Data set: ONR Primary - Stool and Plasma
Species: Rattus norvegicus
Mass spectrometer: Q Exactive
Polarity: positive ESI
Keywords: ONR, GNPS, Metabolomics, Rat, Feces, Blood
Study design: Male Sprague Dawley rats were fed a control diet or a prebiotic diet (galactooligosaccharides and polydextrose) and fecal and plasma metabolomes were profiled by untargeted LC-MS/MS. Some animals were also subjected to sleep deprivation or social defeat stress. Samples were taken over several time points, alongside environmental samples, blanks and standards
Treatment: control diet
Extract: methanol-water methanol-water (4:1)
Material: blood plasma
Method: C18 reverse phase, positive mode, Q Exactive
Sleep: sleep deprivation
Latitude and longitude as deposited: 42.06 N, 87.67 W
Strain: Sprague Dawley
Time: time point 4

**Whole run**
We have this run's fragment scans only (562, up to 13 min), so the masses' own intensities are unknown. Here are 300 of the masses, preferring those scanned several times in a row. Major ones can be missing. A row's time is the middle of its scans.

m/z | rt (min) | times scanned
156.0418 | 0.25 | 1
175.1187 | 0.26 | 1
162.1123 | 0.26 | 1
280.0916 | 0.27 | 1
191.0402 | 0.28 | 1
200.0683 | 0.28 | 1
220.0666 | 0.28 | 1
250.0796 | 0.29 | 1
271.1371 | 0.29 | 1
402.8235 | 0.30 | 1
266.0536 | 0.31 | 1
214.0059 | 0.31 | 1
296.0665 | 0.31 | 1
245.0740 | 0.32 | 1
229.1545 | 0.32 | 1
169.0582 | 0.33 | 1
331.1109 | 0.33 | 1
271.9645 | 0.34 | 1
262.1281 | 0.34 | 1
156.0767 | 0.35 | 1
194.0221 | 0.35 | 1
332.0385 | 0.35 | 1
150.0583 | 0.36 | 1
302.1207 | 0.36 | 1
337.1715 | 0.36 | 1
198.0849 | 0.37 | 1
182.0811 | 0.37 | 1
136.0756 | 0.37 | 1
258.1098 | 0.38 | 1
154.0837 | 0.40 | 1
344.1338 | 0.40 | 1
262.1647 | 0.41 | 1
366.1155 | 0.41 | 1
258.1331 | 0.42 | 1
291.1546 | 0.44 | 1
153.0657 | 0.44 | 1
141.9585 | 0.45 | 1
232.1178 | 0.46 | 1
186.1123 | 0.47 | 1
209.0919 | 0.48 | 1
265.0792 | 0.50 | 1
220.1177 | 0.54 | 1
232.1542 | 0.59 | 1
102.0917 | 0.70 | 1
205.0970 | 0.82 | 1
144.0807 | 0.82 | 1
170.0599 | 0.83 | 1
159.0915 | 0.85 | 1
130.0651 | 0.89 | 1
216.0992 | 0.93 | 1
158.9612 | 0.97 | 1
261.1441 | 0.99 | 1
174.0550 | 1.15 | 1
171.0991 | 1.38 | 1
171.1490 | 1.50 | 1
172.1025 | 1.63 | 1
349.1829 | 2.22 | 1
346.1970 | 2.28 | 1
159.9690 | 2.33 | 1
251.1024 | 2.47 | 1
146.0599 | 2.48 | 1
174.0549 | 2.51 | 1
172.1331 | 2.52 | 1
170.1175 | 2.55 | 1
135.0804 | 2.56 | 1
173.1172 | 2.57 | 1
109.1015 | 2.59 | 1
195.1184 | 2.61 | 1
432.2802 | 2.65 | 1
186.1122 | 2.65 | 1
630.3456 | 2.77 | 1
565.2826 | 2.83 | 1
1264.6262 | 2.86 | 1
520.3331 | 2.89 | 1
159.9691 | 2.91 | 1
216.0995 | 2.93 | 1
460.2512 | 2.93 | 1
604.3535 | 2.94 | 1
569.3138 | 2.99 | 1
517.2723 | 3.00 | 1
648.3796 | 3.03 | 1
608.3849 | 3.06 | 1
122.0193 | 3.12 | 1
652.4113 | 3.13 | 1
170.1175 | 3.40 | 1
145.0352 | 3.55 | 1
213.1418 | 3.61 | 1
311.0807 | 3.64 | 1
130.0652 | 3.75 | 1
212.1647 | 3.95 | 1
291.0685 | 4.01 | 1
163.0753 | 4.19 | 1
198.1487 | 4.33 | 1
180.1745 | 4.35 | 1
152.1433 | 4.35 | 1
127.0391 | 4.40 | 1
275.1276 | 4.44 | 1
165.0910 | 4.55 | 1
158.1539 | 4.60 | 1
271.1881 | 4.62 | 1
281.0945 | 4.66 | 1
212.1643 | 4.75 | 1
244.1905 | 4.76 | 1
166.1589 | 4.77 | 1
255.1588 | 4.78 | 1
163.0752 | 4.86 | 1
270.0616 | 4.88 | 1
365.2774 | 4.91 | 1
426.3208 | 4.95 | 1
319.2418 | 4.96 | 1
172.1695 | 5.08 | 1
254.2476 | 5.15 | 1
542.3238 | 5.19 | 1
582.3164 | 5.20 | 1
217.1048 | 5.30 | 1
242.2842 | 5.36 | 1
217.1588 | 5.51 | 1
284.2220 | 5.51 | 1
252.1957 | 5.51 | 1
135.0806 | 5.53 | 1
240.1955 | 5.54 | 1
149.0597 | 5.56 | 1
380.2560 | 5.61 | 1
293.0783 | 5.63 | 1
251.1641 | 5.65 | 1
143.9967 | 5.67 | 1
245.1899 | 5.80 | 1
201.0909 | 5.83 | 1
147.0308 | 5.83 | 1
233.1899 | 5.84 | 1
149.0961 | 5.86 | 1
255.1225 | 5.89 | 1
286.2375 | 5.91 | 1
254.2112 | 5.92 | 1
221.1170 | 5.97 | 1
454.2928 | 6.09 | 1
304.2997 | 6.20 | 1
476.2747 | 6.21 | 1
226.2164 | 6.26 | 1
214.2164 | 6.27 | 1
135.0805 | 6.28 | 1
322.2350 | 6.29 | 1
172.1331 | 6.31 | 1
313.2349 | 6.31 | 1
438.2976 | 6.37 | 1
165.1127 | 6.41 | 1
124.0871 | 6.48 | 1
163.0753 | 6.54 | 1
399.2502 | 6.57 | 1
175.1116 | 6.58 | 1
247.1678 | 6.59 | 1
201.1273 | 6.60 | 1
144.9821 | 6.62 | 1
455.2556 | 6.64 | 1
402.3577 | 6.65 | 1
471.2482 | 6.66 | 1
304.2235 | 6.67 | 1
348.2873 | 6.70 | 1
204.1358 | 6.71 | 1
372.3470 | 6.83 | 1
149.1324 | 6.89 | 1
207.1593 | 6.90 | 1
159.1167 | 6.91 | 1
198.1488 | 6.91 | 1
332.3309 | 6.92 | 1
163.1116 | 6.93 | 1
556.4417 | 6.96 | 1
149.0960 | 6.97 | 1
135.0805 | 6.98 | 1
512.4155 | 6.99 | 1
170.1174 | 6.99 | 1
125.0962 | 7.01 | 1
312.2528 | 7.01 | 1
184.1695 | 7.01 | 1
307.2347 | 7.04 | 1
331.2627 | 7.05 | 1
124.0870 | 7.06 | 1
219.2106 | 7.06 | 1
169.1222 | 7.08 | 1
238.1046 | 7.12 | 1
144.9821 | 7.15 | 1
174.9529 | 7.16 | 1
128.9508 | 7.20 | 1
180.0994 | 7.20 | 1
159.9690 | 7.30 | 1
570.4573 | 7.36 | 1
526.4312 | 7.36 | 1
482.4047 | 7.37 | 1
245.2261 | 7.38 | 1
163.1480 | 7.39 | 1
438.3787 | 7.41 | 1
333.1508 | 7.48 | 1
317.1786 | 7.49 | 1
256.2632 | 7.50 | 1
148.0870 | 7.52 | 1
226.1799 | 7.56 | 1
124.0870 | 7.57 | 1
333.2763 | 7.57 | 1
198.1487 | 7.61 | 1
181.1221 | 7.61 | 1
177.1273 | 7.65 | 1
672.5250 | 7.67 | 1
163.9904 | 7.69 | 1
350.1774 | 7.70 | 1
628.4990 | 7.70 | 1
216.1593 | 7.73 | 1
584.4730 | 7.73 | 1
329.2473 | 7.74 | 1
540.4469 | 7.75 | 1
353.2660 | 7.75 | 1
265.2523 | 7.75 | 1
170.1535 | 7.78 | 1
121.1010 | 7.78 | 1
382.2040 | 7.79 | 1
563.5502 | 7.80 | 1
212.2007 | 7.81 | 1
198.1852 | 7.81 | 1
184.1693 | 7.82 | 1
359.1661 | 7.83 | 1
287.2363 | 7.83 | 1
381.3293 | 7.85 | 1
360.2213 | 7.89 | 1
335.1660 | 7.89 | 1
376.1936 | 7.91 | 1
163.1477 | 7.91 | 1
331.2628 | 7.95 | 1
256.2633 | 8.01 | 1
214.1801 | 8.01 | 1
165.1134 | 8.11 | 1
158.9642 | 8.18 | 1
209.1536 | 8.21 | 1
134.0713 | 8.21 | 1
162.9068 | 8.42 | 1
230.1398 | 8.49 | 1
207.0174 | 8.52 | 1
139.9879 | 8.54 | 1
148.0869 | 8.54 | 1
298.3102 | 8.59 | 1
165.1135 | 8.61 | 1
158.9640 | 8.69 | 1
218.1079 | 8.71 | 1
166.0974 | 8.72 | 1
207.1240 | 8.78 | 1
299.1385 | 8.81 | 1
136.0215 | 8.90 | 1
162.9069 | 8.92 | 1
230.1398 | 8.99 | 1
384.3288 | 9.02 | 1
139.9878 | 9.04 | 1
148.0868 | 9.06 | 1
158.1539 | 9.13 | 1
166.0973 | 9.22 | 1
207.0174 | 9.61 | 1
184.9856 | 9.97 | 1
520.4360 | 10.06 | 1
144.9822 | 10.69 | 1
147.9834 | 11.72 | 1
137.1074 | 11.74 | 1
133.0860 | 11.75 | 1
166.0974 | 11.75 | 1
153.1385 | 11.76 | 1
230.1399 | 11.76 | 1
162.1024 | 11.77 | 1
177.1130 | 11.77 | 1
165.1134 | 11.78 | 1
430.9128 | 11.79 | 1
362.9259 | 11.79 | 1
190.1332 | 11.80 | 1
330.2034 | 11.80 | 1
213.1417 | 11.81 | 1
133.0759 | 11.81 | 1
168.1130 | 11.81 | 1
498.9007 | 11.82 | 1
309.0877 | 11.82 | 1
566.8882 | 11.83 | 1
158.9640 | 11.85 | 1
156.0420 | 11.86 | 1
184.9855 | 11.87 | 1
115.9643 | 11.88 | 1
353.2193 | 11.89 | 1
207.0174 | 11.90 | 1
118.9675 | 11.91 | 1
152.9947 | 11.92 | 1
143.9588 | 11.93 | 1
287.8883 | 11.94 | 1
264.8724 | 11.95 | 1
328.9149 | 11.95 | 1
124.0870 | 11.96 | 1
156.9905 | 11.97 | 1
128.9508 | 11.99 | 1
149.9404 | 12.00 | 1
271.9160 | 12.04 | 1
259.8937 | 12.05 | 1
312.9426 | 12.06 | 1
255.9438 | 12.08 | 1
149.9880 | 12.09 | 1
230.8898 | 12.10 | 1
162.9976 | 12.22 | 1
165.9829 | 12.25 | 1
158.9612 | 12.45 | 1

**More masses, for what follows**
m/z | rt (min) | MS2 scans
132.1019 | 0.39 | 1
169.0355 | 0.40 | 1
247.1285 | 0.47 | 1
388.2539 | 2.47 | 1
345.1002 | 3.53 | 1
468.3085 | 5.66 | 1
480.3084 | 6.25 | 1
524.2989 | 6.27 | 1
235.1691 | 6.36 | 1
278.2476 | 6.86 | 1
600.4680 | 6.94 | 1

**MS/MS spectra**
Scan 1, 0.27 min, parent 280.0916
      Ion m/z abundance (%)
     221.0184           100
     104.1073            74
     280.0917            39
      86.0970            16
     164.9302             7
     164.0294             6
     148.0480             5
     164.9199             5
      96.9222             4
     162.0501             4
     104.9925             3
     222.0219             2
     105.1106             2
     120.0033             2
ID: [M+Na]+ of C8H20NO6P, probably Glycero-3-phosphocholine, C[N+](C)(C)CCOP(=O)([O-])OCC(O)CO. (p = 0.86). Likely class: Glycerophospholipids.
Possible structures for C8H20NO6P [M+Na]+ (probability): 0.86 Glycero-3-phosphocholine, C[N+](C)(C)CCOP(=O)([O-])OCC(O)CO; 0.03 beta-glycerylphosphocholine, C[N+](C)(C)CCOP(=O)([O-])OC(CO)CO; 0.11 other
Peak formulas, by exact mass: 280.0917: C8H20NNaO6P+ (precursor); 221.0184: C5H11NaO6P+ from *CCOP(=O)([O-])OCC(O)CO; 104.1073: C5H14NO+ choline; 86.0970: C5H12N+

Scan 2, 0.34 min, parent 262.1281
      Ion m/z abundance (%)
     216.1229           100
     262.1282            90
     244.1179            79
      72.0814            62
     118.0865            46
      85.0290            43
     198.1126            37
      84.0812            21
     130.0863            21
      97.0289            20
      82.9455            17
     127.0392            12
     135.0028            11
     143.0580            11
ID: acylcarnitine; CAR 4:1;O2; C11H19NO6; [M+H]+. The places of the oxygens and of any double bond are not determined.
Peak formulas, by exact mass: 262.1282: C11H20NO6+ (precursor); 244.1179: C11H18NO5+; 216.1229: C10H18NO4+; 198.1126: C10H16NO3+; 130.0863: C6H12NO2+; 127.0392: C6H7O3+; 118.0865: C5H12NO2+; 97.0289: C5H5O2+; 85.0290: C4H5O2+; 84.0812: C5H10N+; 72.0814: C4H10N+

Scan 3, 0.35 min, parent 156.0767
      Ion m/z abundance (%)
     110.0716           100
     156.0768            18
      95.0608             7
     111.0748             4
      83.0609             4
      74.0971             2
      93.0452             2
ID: Best structure, with high confidence: histidine, NC(Cc1c[nH]cn1)C(=O)O (C6H9N3O2, [M+H]+). (p = 0.91). Likely class: Carboxylic acids and derivatives.
Possible structures for C6H9N3O2 [M+H]+ (probability): 0.91 histidine, NC(Cc1c[nH]cn1)C(=O)O; 0.09 other
Peak formulas, by exact mass: 156.0768: C6H10N3O2+ (precursor); 110.0716: C5H8N3+ histidine immonium; 95.0608: C5H7N2+

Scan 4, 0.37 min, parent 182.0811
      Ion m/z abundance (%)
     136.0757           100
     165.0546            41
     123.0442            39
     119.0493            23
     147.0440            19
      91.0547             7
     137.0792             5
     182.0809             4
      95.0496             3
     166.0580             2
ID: Putatively Tyrosine (C9H11NO3, [M+H]+): NC(Cc1ccc(O)cc1)C(=O)O. Compound class: Organic acids and derivatives > Carboxylic acids and derivatives.
Peak formulas, by exact mass: 182.0809: C9H12NO3+ (precursor); 165.0546: C9H9O3+; 147.0440: C9H7O2+; 136.0757: C8H10NO+; 123.0442: C7H7O2+; 119.0493: C8H7O+; 95.0496: C6H7O+; 91.0547: C7H7+

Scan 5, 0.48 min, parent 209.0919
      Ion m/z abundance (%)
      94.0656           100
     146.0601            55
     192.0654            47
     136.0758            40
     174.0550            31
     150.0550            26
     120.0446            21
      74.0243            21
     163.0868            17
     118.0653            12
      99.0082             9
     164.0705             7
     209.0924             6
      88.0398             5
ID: Kynurenine, C10H12N2O3, [M+H]+, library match (level 2). SMILES Nc1ccccc1C(=O)CC(N)C(=O)O. Compound class: Organooxygen compounds.
Peak formulas, by exact mass: 209.0924: C10H13N2O3+ (precursor); 192.0654: C10H10NO3+; 174.0550: C10H8NO2+; 164.0705: C9H10NO2+; 163.0868: C9H11N2O+; 150.0550: C8H8NO2+; 146.0601: C9H8NO+; 136.0758: C8H10NO+ from *CC(=O)c1ccccc1N; 120.0446: C7H6NO+ from *C(=O)c1ccccc1N; 118.0653: C8H8N+; 99.0082: C4H3O3+; 94.0656: C6H8N+ from *c1ccccc1N; 88.0398: C3H6NO2+; 74.0243: C2H4NO2+

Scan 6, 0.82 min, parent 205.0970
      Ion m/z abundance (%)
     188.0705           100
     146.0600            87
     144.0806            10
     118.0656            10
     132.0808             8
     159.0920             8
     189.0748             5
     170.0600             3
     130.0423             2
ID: [M+H]+, C11H12N2O2, NC(Cc1c[nH]c2ccccc12)C(=O)O, Tryptophan [level 2] Ambiguous: O=C(O)CNCc1c[nH]c2ccccc12 fits too. Belongs to Organoheterocyclic compounds / Indoles and derivatives.
Peak formulas, by exact mass: 188.0705: C11H10NO2+; 170.0600: C11H8NO+; 159.0920: C10H11N2+; 146.0600: C9H8NO+; 144.0806: C10H10N+; 132.0808: C9H10N+; 118.0656: C8H8N+

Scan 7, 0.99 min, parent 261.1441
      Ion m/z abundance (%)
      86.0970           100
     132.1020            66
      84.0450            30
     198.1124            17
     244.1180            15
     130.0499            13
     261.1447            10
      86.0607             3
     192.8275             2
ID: Neutral formula C11H20N2O5 ([M+H]+); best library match gamma-Glutamylleucine, SMILES CC(C)CC(NC(=O)CCC(N)C(=O)O)C(=O)O. Regioisomers cannot be ruled out by MS2.
Peak formulas, by exact mass: 261.1447: C11H21N2O5+ (precursor); 244.1180: C11H18NO5+; 198.1124: C10H16NO3+; 132.1020: C6H14NO2+; 130.0499: C5H8NO3+; 86.0970: C5H12N+; 86.0607: C4H8NO+; 84.0450: C4H6NO+

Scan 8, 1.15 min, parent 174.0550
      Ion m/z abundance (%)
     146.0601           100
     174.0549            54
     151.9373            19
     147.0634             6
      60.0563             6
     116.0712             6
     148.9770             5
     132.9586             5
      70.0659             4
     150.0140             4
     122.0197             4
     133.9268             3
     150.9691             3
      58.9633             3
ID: [M+H]+ of C10H7NO2; best candidate, uncertain: 2-quinolinecarboxylic acid, O=C(O)c1ccc2ccccc2n1. This scan alone may not settle the call. (p = 0.66).
Possible structures for C10H7NO2 [M+H]+ (probability): 0.66 2-quinolinecarboxylic acid, O=C(O)c1ccc2ccccc2n1; 0.34 other
Peak formulas, by exact mass: 174.0549: C10H8NO2+ (precursor); 146.0601: C9H8NO+

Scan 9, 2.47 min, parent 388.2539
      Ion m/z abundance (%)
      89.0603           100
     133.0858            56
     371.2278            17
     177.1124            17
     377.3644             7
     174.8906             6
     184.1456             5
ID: [M+NH4]+ of C16H34O9, probably Octaethylene glycol, OCCOCCOCCOCCOCCOCCOCCOCCO. (p = 0.89). Likely class: Organooxygen compounds.
Possible structures for C16H34O9 [M+NH4]+ (probability): 0.89 Octaethylene glycol, OCCOCCOCCOCCOCCOCCOCCOCCO; 0.11 other
Peak formulas, by exact mass: 371.2278: C16H35O9+; 177.1124: C8H17O4+ from *CCOCCOCCOCCO; 133.0858: C6H13O3+ from *CCOCCOCCO; 89.0603: C4H9O2+ from *CCOCCO

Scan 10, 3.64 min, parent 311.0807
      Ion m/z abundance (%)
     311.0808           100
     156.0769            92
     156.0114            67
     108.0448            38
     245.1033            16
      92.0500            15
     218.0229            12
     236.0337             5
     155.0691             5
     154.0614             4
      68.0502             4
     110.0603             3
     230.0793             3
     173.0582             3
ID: [M+H]+ of Sulfadimethoxine (C12H14N4O4S); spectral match. COc1cc(NS(=O)(=O)c2ccc(N)cc2)nc(OC)n1 Ambiguous: Sulfadoxine (COc1ncnc(NS(=O)(=O)c2ccc(N)cc2)c1OC) fits too.
Peak formulas, by exact mass: 311.0808: C12H15N4O4S+ (precursor); 245.1033: C12H13N4O2+; 218.0229: C6H8N3O4S+; 156.0769: C6H10N3O2+; 156.0114: C6H6NO2S+; 154.0614: C6H8N3O2+; 110.0603: C6H8NO+; 108.0448: C6H6NO+; 92.0500: C6H6N+

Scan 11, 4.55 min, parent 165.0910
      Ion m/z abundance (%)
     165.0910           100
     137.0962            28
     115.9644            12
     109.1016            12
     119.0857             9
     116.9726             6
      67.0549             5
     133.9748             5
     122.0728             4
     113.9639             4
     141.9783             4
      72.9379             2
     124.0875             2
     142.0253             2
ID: [M+H]+ of C10H12O2; a weak lead is Duroquinone, CC1=C(C)C(=O)C(C)=C(C)C1=O or something close to it. (p = 0.52).
Possible structures for C10H12O2 [M+H]+ (probability): 0.32 Duroquinone, CC1=C(C)C(=O)C(C)=C(C)C1=O; 0.06 CC1=C2CCC(C)C=C2OC1=O; 0.62 other
Peak formulas, by exact mass: 165.0910: C10H13O2+ (precursor); 137.0962: C9H13O+; 122.0728: C8H10O+•; 119.0857: C9H11+; 109.1016: C8H13+; 67.0549: C5H7+

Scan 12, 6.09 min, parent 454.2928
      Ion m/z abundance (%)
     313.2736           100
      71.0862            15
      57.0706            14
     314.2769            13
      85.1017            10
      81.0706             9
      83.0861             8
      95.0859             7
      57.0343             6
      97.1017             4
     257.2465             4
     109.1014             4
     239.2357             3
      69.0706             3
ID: Lipid: LPE 16:0 (C21H44NO7P, [M+H]+).
Peak formulas, by exact mass: 313.2736: C19H37O3+; 97.1017: C7H13+; 95.0859: C7H11+; 85.1017: C6H13+; 83.0861: C6H11+; 81.0706: C6H9+; 71.0862: C5H11+; 57.0706: C4H9+; 57.0343: C3H5O+

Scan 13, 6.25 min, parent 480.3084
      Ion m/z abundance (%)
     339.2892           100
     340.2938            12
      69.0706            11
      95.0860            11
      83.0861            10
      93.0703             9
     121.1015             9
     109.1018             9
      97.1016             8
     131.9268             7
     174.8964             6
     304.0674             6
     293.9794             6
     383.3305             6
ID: lysophosphatidylethanolamine; LPE 18:1; C23H46NO7P; [M+H]+.
Peak formulas, by exact mass: 339.2892: C21H39O3+; 121.1015: C9H13+; 109.1018: C8H13+; 97.1016: C7H13+; 95.0860: C7H11+; 93.0703: C7H9+; 83.0861: C6H11+; 69.0706: C5H9+

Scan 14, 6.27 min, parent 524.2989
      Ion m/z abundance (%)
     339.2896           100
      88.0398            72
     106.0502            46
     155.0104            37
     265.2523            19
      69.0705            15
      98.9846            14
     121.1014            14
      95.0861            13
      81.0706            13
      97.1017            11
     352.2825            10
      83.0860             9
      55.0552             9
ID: Tentative: LPS 18:1 (C24H46NO9P, [M+H]+).
Peak formulas, by exact mass: 339.2896: C21H39O3+; 265.2523: C18H33O+; 155.0104: C3H8O5P+; 121.1014: C9H13+; 106.0502: C3H8NO3+; 98.9846: H4O4P+; 88.0398: C3H6NO2+; 81.0706: C6H9+

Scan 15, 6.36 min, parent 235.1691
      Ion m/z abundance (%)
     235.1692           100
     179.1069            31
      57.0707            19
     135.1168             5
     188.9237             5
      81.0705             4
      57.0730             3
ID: [M+H]+ of C15H22O2, probably 3,5-Ditert-butyl-4-hydroxybenzaldehyde, CC(C)(C)c1cc(C=O)cc(C(C)(C)C)c1O. (p = 0.86).
Possible structures for C15H22O2 [M+H]+ (probability): 0.86 3,5-Ditert-butyl-4-hydroxybenzaldehyde, CC(C)(C)c1cc(C=O)cc(C(C)(C)C)c1O; 0.06 3,5-Di-tert-butylsalicylaldehyde, CC(C)(C)c1cc(C=O)c(O)c(C(C)(C)C)c1; 0.08 other
Peak formulas, by exact mass: 235.1692: C15H23O2+ (precursor); 179.1069: C11H15O2+ from *c1cc(C=O)cc(C(C)(C)C)c1O; 135.1168: C10H15+; 81.0705: C6H9+; 57.0707: C4H9+ from *C(C)(C)C

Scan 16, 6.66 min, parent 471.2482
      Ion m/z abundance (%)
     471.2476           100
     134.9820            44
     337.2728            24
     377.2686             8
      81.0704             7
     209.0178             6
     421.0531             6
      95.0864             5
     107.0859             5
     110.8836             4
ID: [M+Na]+ of C22H41O7P; a weak lead is CCCCCC=CCC=CCCCCCCCC(=O)OCC(O)COP(=O)(O)OC or something close to it. (p = 0.54). Likely class: Glycerophospholipids.
Peak formulas, by exact mass: 471.2476: C22H41NaO7P+ (precursor); 337.2728: C19H38NaO3+; 134.9820: CH5NaO4P+; 107.0859: C8H11+; 95.0864: C7H11+; 81.0704: C6H9+

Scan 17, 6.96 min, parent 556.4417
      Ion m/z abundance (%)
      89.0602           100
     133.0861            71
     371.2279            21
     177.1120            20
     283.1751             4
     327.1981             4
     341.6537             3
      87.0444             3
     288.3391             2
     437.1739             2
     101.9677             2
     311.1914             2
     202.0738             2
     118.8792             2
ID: [M+NH4]+ of C28H58O9; probably Octaethylene glycol monododecyl ether, CCCCCCCCCCCCOCCOCCOCCOCCOCCOCCOCCOCCO or a near isomer. (p = 0.74). Likely class: Organooxygen compounds.
Peak formulas, by exact mass: 371.2279: C16H35O9+; 283.1751: C12H27O7+; 177.1120: C8H17O4+; 133.0861: C6H13O3+; 89.0602: C4H9O2+

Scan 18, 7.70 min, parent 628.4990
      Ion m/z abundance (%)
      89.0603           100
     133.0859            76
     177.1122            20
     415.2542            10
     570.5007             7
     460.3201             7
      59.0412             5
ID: [M+NH4]+ of C32H66O10; a weak lead is CCCCCCCCCCCCCCOCCOCCOCCOCCOCCOCCOCCOCCOCCO or something close to it. (p = 0.66). Likely class: Organooxygen compounds.
Peak formulas, by exact mass: 415.2542: C18H39O10+; 177.1122: C8H17O4+; 133.0859: C6H13O3+; 89.0603: C4H9O2+

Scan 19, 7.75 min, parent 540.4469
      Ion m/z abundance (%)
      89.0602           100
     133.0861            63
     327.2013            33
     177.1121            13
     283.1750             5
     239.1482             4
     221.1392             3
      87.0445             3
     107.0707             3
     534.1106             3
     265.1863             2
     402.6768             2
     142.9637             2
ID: [M+NH4]+ of C28H58O8; a weak lead is CCCCCCCCCCCCCCOCCOCCOCCOCCOCCOCCOCCO or something close to it. (p = 0.60). Likely class: Organooxygen compounds.
Peak formulas, by exact mass: 327.2013: C14H31O8+; 283.1750: C12H27O7+

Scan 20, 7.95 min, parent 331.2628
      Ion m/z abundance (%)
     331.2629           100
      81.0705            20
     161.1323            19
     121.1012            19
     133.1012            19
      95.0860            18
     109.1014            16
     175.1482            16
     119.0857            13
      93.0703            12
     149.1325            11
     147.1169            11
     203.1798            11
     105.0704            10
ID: Tentatively the lipid FA 22:4;O (C22H36O3, [M+H-H2O]+). (p = 0.83).
Peak formulas, by exact mass: 331.2629: C22H35O2+ (precursor); 203.1798: C15H23+; 175.1482: C13H19+; 161.1323: C12H17+; 149.1325: C11H17+; 147.1169: C11H15+; 133.1012: C10H13+; 121.1012: C9H13+; 119.0857: C9H11+; 109.1014: C8H13+; 105.0704: C8H9+; 95.0860: C7H11+; 93.0703: C7H9+; 81.0705: C6H9+

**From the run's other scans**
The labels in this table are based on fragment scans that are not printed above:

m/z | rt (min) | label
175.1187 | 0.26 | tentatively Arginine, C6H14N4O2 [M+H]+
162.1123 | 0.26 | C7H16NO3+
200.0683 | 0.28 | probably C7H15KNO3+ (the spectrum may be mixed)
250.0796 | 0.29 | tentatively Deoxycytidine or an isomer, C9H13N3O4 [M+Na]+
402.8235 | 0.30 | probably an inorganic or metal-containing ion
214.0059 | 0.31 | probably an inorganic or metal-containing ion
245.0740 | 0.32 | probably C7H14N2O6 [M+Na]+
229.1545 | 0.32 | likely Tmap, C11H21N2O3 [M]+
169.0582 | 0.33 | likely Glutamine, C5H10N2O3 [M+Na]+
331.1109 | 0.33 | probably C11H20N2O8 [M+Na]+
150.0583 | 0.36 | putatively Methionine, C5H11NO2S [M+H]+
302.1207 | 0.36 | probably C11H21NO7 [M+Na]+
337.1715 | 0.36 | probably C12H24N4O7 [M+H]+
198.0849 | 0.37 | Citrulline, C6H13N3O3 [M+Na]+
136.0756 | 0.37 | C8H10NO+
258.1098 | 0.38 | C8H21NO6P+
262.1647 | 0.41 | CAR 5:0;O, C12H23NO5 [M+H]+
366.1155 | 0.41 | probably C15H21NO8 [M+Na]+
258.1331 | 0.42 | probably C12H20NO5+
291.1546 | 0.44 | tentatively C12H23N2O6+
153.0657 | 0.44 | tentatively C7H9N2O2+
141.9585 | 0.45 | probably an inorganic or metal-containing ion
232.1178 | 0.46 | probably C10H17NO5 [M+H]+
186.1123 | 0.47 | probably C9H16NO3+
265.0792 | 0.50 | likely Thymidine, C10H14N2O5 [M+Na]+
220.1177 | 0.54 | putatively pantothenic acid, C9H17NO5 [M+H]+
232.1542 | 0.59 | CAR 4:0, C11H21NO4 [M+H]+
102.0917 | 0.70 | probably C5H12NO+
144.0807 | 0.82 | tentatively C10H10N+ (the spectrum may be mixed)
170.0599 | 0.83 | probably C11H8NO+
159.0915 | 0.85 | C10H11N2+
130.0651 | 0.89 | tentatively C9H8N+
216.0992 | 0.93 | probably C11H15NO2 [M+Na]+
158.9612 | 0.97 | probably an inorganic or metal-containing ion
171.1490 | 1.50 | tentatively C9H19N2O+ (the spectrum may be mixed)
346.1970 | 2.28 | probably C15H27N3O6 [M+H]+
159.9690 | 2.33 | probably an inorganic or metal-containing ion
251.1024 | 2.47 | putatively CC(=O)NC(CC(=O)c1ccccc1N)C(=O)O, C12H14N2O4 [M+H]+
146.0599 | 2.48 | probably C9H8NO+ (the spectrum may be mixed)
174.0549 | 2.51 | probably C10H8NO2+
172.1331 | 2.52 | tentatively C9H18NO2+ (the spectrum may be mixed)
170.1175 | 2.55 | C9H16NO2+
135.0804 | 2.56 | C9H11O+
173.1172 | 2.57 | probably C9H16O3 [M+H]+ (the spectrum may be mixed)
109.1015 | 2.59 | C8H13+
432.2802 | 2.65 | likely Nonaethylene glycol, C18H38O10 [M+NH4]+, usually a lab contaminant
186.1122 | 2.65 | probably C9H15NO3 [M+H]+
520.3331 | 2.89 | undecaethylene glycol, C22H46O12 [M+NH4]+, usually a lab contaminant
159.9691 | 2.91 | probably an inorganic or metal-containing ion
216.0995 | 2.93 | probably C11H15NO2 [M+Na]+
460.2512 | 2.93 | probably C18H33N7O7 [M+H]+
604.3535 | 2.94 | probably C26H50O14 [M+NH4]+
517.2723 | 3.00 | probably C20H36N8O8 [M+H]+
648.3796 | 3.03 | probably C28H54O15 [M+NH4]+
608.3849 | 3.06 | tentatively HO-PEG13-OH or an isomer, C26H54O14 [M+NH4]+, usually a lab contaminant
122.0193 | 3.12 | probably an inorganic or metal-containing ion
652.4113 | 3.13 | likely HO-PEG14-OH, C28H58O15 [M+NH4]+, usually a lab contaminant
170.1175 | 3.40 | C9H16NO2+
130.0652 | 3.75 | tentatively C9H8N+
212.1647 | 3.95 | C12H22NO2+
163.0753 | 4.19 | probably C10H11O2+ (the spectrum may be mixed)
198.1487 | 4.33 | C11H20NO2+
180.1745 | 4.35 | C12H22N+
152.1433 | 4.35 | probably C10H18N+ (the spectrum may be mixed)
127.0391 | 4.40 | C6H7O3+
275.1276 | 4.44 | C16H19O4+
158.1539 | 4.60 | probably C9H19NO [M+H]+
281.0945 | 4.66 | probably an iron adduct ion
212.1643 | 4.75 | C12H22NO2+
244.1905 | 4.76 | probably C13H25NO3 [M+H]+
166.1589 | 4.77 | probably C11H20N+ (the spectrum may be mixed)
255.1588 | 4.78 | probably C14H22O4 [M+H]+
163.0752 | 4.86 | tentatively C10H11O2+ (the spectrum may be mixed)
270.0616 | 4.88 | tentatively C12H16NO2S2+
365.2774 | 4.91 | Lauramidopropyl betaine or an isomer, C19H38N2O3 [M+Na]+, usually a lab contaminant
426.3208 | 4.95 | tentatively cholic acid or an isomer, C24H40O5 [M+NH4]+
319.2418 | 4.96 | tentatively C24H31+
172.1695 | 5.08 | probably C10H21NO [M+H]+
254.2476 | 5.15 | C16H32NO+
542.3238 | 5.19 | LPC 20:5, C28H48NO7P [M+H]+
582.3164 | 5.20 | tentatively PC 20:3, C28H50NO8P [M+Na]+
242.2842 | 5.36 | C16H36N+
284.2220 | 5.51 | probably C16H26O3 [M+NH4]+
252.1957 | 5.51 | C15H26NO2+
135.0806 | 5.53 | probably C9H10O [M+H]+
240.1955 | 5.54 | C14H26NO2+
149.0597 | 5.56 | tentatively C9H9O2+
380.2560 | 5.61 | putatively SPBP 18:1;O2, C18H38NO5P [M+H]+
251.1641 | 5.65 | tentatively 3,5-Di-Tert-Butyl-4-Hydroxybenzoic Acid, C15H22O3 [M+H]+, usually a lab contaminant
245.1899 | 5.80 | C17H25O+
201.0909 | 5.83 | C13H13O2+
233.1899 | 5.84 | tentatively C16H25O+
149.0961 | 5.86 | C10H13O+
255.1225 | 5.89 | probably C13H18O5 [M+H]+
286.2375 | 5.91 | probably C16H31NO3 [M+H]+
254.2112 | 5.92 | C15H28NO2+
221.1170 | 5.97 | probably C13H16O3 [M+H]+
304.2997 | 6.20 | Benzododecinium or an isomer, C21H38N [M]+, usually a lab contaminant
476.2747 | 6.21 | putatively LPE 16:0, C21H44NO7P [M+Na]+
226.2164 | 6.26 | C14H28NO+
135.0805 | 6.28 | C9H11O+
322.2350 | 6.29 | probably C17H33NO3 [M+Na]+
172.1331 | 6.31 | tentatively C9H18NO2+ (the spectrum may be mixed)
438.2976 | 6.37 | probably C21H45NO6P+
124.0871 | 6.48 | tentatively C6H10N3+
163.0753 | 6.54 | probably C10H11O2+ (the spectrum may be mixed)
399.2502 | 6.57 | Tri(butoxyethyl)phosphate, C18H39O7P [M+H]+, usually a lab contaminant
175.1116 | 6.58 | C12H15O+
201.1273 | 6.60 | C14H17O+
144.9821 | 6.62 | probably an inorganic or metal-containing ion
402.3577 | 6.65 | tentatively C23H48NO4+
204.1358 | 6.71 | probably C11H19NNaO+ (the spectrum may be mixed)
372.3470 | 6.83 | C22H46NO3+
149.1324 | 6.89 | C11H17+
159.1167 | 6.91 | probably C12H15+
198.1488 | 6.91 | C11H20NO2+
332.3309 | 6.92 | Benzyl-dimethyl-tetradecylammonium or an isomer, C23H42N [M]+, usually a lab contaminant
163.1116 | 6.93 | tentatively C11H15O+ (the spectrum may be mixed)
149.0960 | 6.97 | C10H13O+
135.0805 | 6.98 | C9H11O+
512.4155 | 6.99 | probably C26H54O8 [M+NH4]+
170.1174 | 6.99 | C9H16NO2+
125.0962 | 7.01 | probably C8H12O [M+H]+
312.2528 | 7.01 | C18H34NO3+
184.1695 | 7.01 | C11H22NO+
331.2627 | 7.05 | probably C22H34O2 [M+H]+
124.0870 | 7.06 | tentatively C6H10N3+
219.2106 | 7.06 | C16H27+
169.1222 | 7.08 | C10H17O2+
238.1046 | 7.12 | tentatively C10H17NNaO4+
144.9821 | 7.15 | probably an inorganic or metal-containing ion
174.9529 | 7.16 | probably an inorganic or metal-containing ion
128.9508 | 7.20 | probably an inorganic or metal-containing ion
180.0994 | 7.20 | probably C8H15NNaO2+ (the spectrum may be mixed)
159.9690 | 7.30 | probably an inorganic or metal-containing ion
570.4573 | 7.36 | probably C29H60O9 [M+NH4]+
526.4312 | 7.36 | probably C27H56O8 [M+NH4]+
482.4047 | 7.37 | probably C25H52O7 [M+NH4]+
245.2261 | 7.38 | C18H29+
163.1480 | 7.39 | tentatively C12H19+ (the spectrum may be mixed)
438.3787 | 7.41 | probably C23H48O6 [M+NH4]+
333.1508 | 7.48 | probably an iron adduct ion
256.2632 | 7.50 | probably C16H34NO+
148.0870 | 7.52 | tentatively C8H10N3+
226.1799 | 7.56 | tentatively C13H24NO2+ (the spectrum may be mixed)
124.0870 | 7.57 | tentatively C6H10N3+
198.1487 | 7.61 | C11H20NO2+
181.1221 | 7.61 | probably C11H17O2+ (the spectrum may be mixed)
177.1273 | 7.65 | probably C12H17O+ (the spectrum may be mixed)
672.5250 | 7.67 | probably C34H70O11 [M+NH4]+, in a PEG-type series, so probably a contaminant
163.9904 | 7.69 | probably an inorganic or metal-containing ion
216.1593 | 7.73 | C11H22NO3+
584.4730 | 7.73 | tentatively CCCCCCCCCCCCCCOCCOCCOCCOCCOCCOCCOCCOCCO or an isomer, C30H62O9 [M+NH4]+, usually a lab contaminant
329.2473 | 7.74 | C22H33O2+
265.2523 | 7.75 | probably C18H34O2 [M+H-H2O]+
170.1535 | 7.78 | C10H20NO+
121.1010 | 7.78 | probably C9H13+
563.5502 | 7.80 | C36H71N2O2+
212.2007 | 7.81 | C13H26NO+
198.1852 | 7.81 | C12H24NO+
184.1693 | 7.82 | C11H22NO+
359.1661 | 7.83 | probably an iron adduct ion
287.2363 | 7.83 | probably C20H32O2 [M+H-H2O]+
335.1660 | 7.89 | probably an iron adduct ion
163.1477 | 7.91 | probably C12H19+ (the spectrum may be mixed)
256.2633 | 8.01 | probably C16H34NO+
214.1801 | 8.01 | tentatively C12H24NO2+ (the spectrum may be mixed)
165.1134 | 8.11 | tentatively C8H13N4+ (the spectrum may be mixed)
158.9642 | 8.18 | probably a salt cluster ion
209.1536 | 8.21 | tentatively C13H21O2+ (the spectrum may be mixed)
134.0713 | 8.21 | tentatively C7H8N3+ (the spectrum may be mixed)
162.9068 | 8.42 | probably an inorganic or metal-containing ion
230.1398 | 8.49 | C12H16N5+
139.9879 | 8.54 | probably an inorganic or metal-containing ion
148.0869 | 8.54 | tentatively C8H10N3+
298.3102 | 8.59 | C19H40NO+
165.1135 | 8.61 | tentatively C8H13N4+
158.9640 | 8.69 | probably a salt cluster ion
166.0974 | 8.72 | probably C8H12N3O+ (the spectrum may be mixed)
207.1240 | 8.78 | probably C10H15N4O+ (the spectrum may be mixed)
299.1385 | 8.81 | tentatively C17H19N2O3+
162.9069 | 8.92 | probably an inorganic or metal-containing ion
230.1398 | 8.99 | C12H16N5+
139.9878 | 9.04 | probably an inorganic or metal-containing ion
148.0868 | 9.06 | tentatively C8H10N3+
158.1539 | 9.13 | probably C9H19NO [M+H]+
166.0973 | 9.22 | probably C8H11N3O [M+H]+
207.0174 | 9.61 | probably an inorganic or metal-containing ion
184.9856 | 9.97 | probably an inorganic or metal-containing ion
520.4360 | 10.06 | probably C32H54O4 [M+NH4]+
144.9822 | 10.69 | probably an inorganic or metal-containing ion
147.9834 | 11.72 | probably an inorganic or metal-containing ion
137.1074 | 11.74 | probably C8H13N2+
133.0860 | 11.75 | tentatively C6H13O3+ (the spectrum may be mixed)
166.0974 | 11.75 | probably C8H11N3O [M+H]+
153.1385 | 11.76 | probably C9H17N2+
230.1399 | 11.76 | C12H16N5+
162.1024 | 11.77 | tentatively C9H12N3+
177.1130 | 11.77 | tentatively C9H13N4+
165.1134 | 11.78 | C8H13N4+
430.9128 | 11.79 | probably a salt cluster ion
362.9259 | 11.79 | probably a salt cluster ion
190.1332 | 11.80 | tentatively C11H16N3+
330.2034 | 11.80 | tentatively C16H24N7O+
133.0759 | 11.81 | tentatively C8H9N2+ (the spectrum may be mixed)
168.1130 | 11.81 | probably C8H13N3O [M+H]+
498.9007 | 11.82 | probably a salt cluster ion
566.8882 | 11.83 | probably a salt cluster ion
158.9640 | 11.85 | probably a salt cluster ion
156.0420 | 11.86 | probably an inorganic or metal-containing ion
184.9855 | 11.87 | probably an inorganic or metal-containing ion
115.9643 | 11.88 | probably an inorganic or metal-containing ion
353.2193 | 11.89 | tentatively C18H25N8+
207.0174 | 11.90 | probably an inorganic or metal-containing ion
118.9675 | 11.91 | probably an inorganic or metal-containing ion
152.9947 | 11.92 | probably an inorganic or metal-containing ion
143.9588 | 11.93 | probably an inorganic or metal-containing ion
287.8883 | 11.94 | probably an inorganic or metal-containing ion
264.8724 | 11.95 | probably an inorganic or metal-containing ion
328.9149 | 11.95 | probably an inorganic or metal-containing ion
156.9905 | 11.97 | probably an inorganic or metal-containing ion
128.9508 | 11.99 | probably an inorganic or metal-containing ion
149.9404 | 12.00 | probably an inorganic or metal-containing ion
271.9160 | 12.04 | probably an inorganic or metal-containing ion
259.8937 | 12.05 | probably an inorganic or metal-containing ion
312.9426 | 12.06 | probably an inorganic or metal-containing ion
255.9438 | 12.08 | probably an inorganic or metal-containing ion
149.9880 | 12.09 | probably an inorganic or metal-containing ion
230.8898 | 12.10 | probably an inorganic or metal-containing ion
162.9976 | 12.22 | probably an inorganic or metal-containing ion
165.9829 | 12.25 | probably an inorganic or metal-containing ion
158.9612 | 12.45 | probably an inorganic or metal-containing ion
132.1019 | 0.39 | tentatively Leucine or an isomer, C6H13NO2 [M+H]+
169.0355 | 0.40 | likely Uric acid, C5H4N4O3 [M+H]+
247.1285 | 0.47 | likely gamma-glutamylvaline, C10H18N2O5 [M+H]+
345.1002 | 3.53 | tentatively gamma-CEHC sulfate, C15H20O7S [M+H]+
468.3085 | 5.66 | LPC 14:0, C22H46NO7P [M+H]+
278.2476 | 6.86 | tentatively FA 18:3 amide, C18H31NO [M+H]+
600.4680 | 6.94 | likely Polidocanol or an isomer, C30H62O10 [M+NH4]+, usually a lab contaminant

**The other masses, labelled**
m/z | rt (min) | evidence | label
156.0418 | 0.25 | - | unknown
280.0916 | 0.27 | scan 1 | likely Glycero-3-phosphocholine, C8H20NO6P [M+Na]+
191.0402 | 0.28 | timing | probably [M+2Na-H]+ of the molecule that gives 169.0582 (likely Glutamine)
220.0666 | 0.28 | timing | probably [M+2Na-H]+ of the molecule that gives 198.0849 (Citrulline)
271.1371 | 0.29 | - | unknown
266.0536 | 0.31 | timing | probably [M+K]+ of the molecule that gives 250.0796 (tentatively Deoxycytidine or an isomer)
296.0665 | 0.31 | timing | probably [M+K]+ of the molecule that gives 280.0916 (likely Glycero-3-phosphocholine)
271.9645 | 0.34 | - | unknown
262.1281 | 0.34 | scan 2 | CAR 4:1;O2, C11H19NO6 [M+H]+
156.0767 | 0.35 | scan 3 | histidine, C6H9N3O2 [M+H]+
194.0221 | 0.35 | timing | probably [M+2Na-H]+ of the molecule that gives 150.0583 (putatively Methionine)
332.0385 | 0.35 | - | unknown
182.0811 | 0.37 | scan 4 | putatively Tyrosine, C9H11NO3 [M+H]+
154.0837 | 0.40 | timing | probably [M+Na]+ of the molecule that gives 132.1019 (tentatively Leucine or an isomer)
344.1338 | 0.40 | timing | probably [M+H]+ of the molecule that gives 366.1155 (C15H21NO8)
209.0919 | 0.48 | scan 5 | putatively Kynurenine, C10H12N2O3 [M+H]+
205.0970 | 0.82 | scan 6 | putatively Tryptophan or an isomer, C11H12N2O2 [M+H]+
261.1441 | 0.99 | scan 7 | putatively gamma-Glutamylleucine or an isomer, C11H20N2O5 [M+H]+
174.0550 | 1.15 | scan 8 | tentatively 2-quinolinecarboxylic acid, C10H7NO2 [M+H]+
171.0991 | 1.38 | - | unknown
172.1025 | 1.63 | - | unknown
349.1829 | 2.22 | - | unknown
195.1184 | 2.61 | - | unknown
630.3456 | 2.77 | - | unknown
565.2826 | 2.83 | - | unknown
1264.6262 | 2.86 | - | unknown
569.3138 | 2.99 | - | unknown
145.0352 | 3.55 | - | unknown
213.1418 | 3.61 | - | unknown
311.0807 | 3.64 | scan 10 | putatively Sulfadimethoxine or an isomer, C12H14N4O4S [M+H]+, often an added standard
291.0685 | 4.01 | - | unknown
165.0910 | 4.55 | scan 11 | tentatively Duroquinone or an isomer, C10H12O2 [M+H]+
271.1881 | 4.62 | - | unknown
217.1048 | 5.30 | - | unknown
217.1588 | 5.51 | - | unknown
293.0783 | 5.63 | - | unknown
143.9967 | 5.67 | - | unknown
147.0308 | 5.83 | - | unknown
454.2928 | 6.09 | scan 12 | LPE 16:0, C21H44NO7P [M+H]+
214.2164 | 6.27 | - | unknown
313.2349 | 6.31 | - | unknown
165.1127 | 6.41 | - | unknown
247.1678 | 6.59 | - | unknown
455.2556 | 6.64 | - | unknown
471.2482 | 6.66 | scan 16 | tentatively CCCCCC=CCC=CCCCCCCCC(=O)OCC(O)COP(=O)(O)OC or an isomer, C22H41O7P [M+Na]+
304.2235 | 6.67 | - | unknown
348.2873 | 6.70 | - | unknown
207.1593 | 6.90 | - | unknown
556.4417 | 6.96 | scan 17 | likely Octaethylene glycol monododecyl ether or an isomer, C28H58O9 [M+NH4]+, usually a lab contaminant
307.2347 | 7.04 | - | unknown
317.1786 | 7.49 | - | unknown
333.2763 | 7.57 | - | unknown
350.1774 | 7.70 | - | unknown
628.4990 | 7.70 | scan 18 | tentatively CCCCCCCCCCCCCCOCCOCCOCCOCCOCCOCCOCCOCCOCCO or an isomer, C32H66O10 [M+NH4]+, usually a lab contaminant
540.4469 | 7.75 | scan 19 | tentatively CCCCCCCCCCCCCCOCCOCCOCCOCCOCCOCCOCCO or an isomer, C28H58O8 [M+NH4]+, usually a lab contaminant
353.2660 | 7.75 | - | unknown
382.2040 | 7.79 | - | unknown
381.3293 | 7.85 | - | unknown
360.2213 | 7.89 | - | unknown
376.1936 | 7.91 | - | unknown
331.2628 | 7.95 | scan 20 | tentatively FA 22:4;O, C22H36O3 [M+H-H2O]+
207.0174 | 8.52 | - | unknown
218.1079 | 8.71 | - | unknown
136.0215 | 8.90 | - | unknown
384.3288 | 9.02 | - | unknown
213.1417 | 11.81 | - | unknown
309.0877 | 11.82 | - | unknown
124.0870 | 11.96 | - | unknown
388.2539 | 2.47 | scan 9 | likely Octaethylene glycol, C16H34O9 [M+NH4]+, usually a lab contaminant
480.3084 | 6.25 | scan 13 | LPE 18:1, C23H46NO7P [M+H]+
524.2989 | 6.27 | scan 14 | tentatively LPS 18:1 or an isomer, C24H46NO9P [M+H]+
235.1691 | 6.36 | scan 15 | likely 3,5-Ditert-butyl-4-hydroxybenzaldehyde, C15H22O2 [M+H]+, usually a lab contaminant

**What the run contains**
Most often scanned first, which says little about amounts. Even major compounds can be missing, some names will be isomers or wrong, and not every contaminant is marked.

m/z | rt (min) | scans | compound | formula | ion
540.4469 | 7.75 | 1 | tentatively CCCCCCCCCCCCCCOCCOCCOCCOCCOCCOCCOCCO or an isomer, usually a lab contaminant | C28H58O8 | [M+NH4]+
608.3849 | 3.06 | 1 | tentatively HO-PEG13-OH or an isomer, usually a lab contaminant | C26H54O14 | [M+NH4]+
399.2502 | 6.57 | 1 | Tri(butoxyethyl)phosphate, usually a lab contaminant | C18H39O7P | [M+H]+
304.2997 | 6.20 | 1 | Benzododecinium or an isomer, usually a lab contaminant | C21H38N | [M]+
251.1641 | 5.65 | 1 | tentatively 3,5-Di-Tert-Butyl-4-Hydroxybenzoic Acid, usually a lab contaminant | C15H22O3 | [M+H]+
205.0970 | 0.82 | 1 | putatively Tryptophan or an isomer | C11H12N2O2 | [M+H]+
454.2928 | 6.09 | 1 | LPE 16:0 | C21H44NO7P | [M+H]+
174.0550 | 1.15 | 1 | tentatively 2-quinolinecarboxylic acid | C10H7NO2 | [M+H]+
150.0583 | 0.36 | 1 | putatively Methionine | C5H11NO2S | [M+H]+
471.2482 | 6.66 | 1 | tentatively CCCCCC=CCC=CCCCCCCCC(=O)OCC(O)COP(=O)(O)OC or an isomer | C22H41O7P | [M+Na]+
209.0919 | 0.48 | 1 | putatively Kynurenine | C10H12N2O3 | [M+H]+
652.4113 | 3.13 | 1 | likely HO-PEG14-OH, usually a lab contaminant | C28H58O15 | [M+NH4]+
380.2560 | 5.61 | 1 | putatively SPBP 18:1;O2 | C18H38NO5P | [M+H]+
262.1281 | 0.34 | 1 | CAR 4:1;O2 | C11H19NO6 | [M+H]+
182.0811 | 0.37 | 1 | putatively Tyrosine | C9H11NO3 | [M+H]+
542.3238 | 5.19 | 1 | LPC 20:5 | C28H48NO7P | [M+H]+
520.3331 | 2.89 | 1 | undecaethylene glycol, usually a lab contaminant | C22H46O12 | [M+NH4]+
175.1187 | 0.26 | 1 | tentatively Arginine | C6H14N4O2 | [M+H]+
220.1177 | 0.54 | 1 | putatively pantothenic acid | C9H17NO5 | [M+H]+
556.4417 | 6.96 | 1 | likely Octaethylene glycol monododecyl ether or an isomer, usually a lab contaminant | C28H58O9 | [M+NH4]+
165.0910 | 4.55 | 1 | tentatively Duroquinone or an isomer | C10H12O2 | [M+H]+
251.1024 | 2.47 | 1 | putatively CC(=O)NC(CC(=O)c1ccccc1N)C(=O)O | C12H14N2O4 | [M+H]+
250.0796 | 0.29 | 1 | tentatively Deoxycytidine or an isomer | C9H13N3O4 | [M+Na]+
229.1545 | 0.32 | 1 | likely Tmap | C11H21N2O3 | [M]+
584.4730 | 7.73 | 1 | tentatively CCCCCCCCCCCCCCOCCOCCOCCOCCOCCOCCOCCOCCO or an isomer, usually a lab contaminant | C30H62O9 | [M+NH4]+
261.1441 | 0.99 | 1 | putatively gamma-Glutamylleucine or an isomer | C11H20N2O5 | [M+H]+
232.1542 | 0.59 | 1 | CAR 4:0 | C11H21NO4 | [M+H]+
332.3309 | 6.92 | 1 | Benzyl-dimethyl-tetradecylammonium or an isomer, usually a lab contaminant | C23H42N | [M]+
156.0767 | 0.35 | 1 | histidine | C6H9N3O2 | [M+H]+
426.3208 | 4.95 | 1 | tentatively cholic acid or an isomer | C24H40O5 | [M+NH4]+
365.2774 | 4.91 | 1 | Lauramidopropyl betaine or an isomer, usually a lab contaminant | C19H38N2O3 | [M+Na]+
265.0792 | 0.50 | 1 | likely Thymidine | C10H14N2O5 | [M+Na]+
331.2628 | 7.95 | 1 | tentatively FA 22:4;O | C22H36O3 | [M+H-H2O]+
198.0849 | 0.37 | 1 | Citrulline | C6H13N3O3 | [M+Na]+
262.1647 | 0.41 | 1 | CAR 5:0;O | C12H23NO5 | [M+H]+
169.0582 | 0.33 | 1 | likely Glutamine | C5H10N2O3 | [M+Na]+
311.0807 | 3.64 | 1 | putatively Sulfadimethoxine or an isomer, often an added standard | C12H14N4O4S | [M+H]+
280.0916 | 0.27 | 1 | likely Glycero-3-phosphocholine | C8H20NO6P | [M+Na]+
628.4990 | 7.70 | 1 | tentatively CCCCCCCCCCCCCCOCCOCCOCCOCCOCCOCCOCCOCCOCCO or an isomer, usually a lab contaminant | C32H66O10 | [M+NH4]+
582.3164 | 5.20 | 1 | tentatively PC 20:3 | C28H50NO8P | [M+Na]+
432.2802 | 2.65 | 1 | likely Nonaethylene glycol, usually a lab contaminant | C18H38O10 | [M+NH4]+
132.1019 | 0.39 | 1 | tentatively Leucine or an isomer | C6H13NO2 | [M+H]+
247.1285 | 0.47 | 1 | likely gamma-glutamylvaline | C10H18N2O5 | [M+H]+
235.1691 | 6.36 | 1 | likely 3,5-Ditert-butyl-4-hydroxybenzaldehyde, usually a lab contaminant | C15H22O2 | [M+H]+
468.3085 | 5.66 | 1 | LPC 14:0 | C22H46NO7P | [M+H]+
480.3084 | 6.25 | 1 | LPE 18:1 | C23H46NO7P | [M+H]+
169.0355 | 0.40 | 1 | likely Uric acid | C5H4N4O3 | [M+H]+
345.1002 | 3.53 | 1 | tentatively gamma-CEHC sulfate | C15H20O7S | [M+H]+
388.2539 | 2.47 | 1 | likely Octaethylene glycol, usually a lab contaminant | C16H34O9 | [M+NH4]+
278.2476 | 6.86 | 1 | tentatively FA 18:3 amide | C18H31NO | [M+H]+
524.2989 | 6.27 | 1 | tentatively LPS 18:1 or an isomer | C24H46NO9P | [M+H]+
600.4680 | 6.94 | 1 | likely Polidocanol or an isomer, usually a lab contaminant | C30H62O10 | [M+NH4]+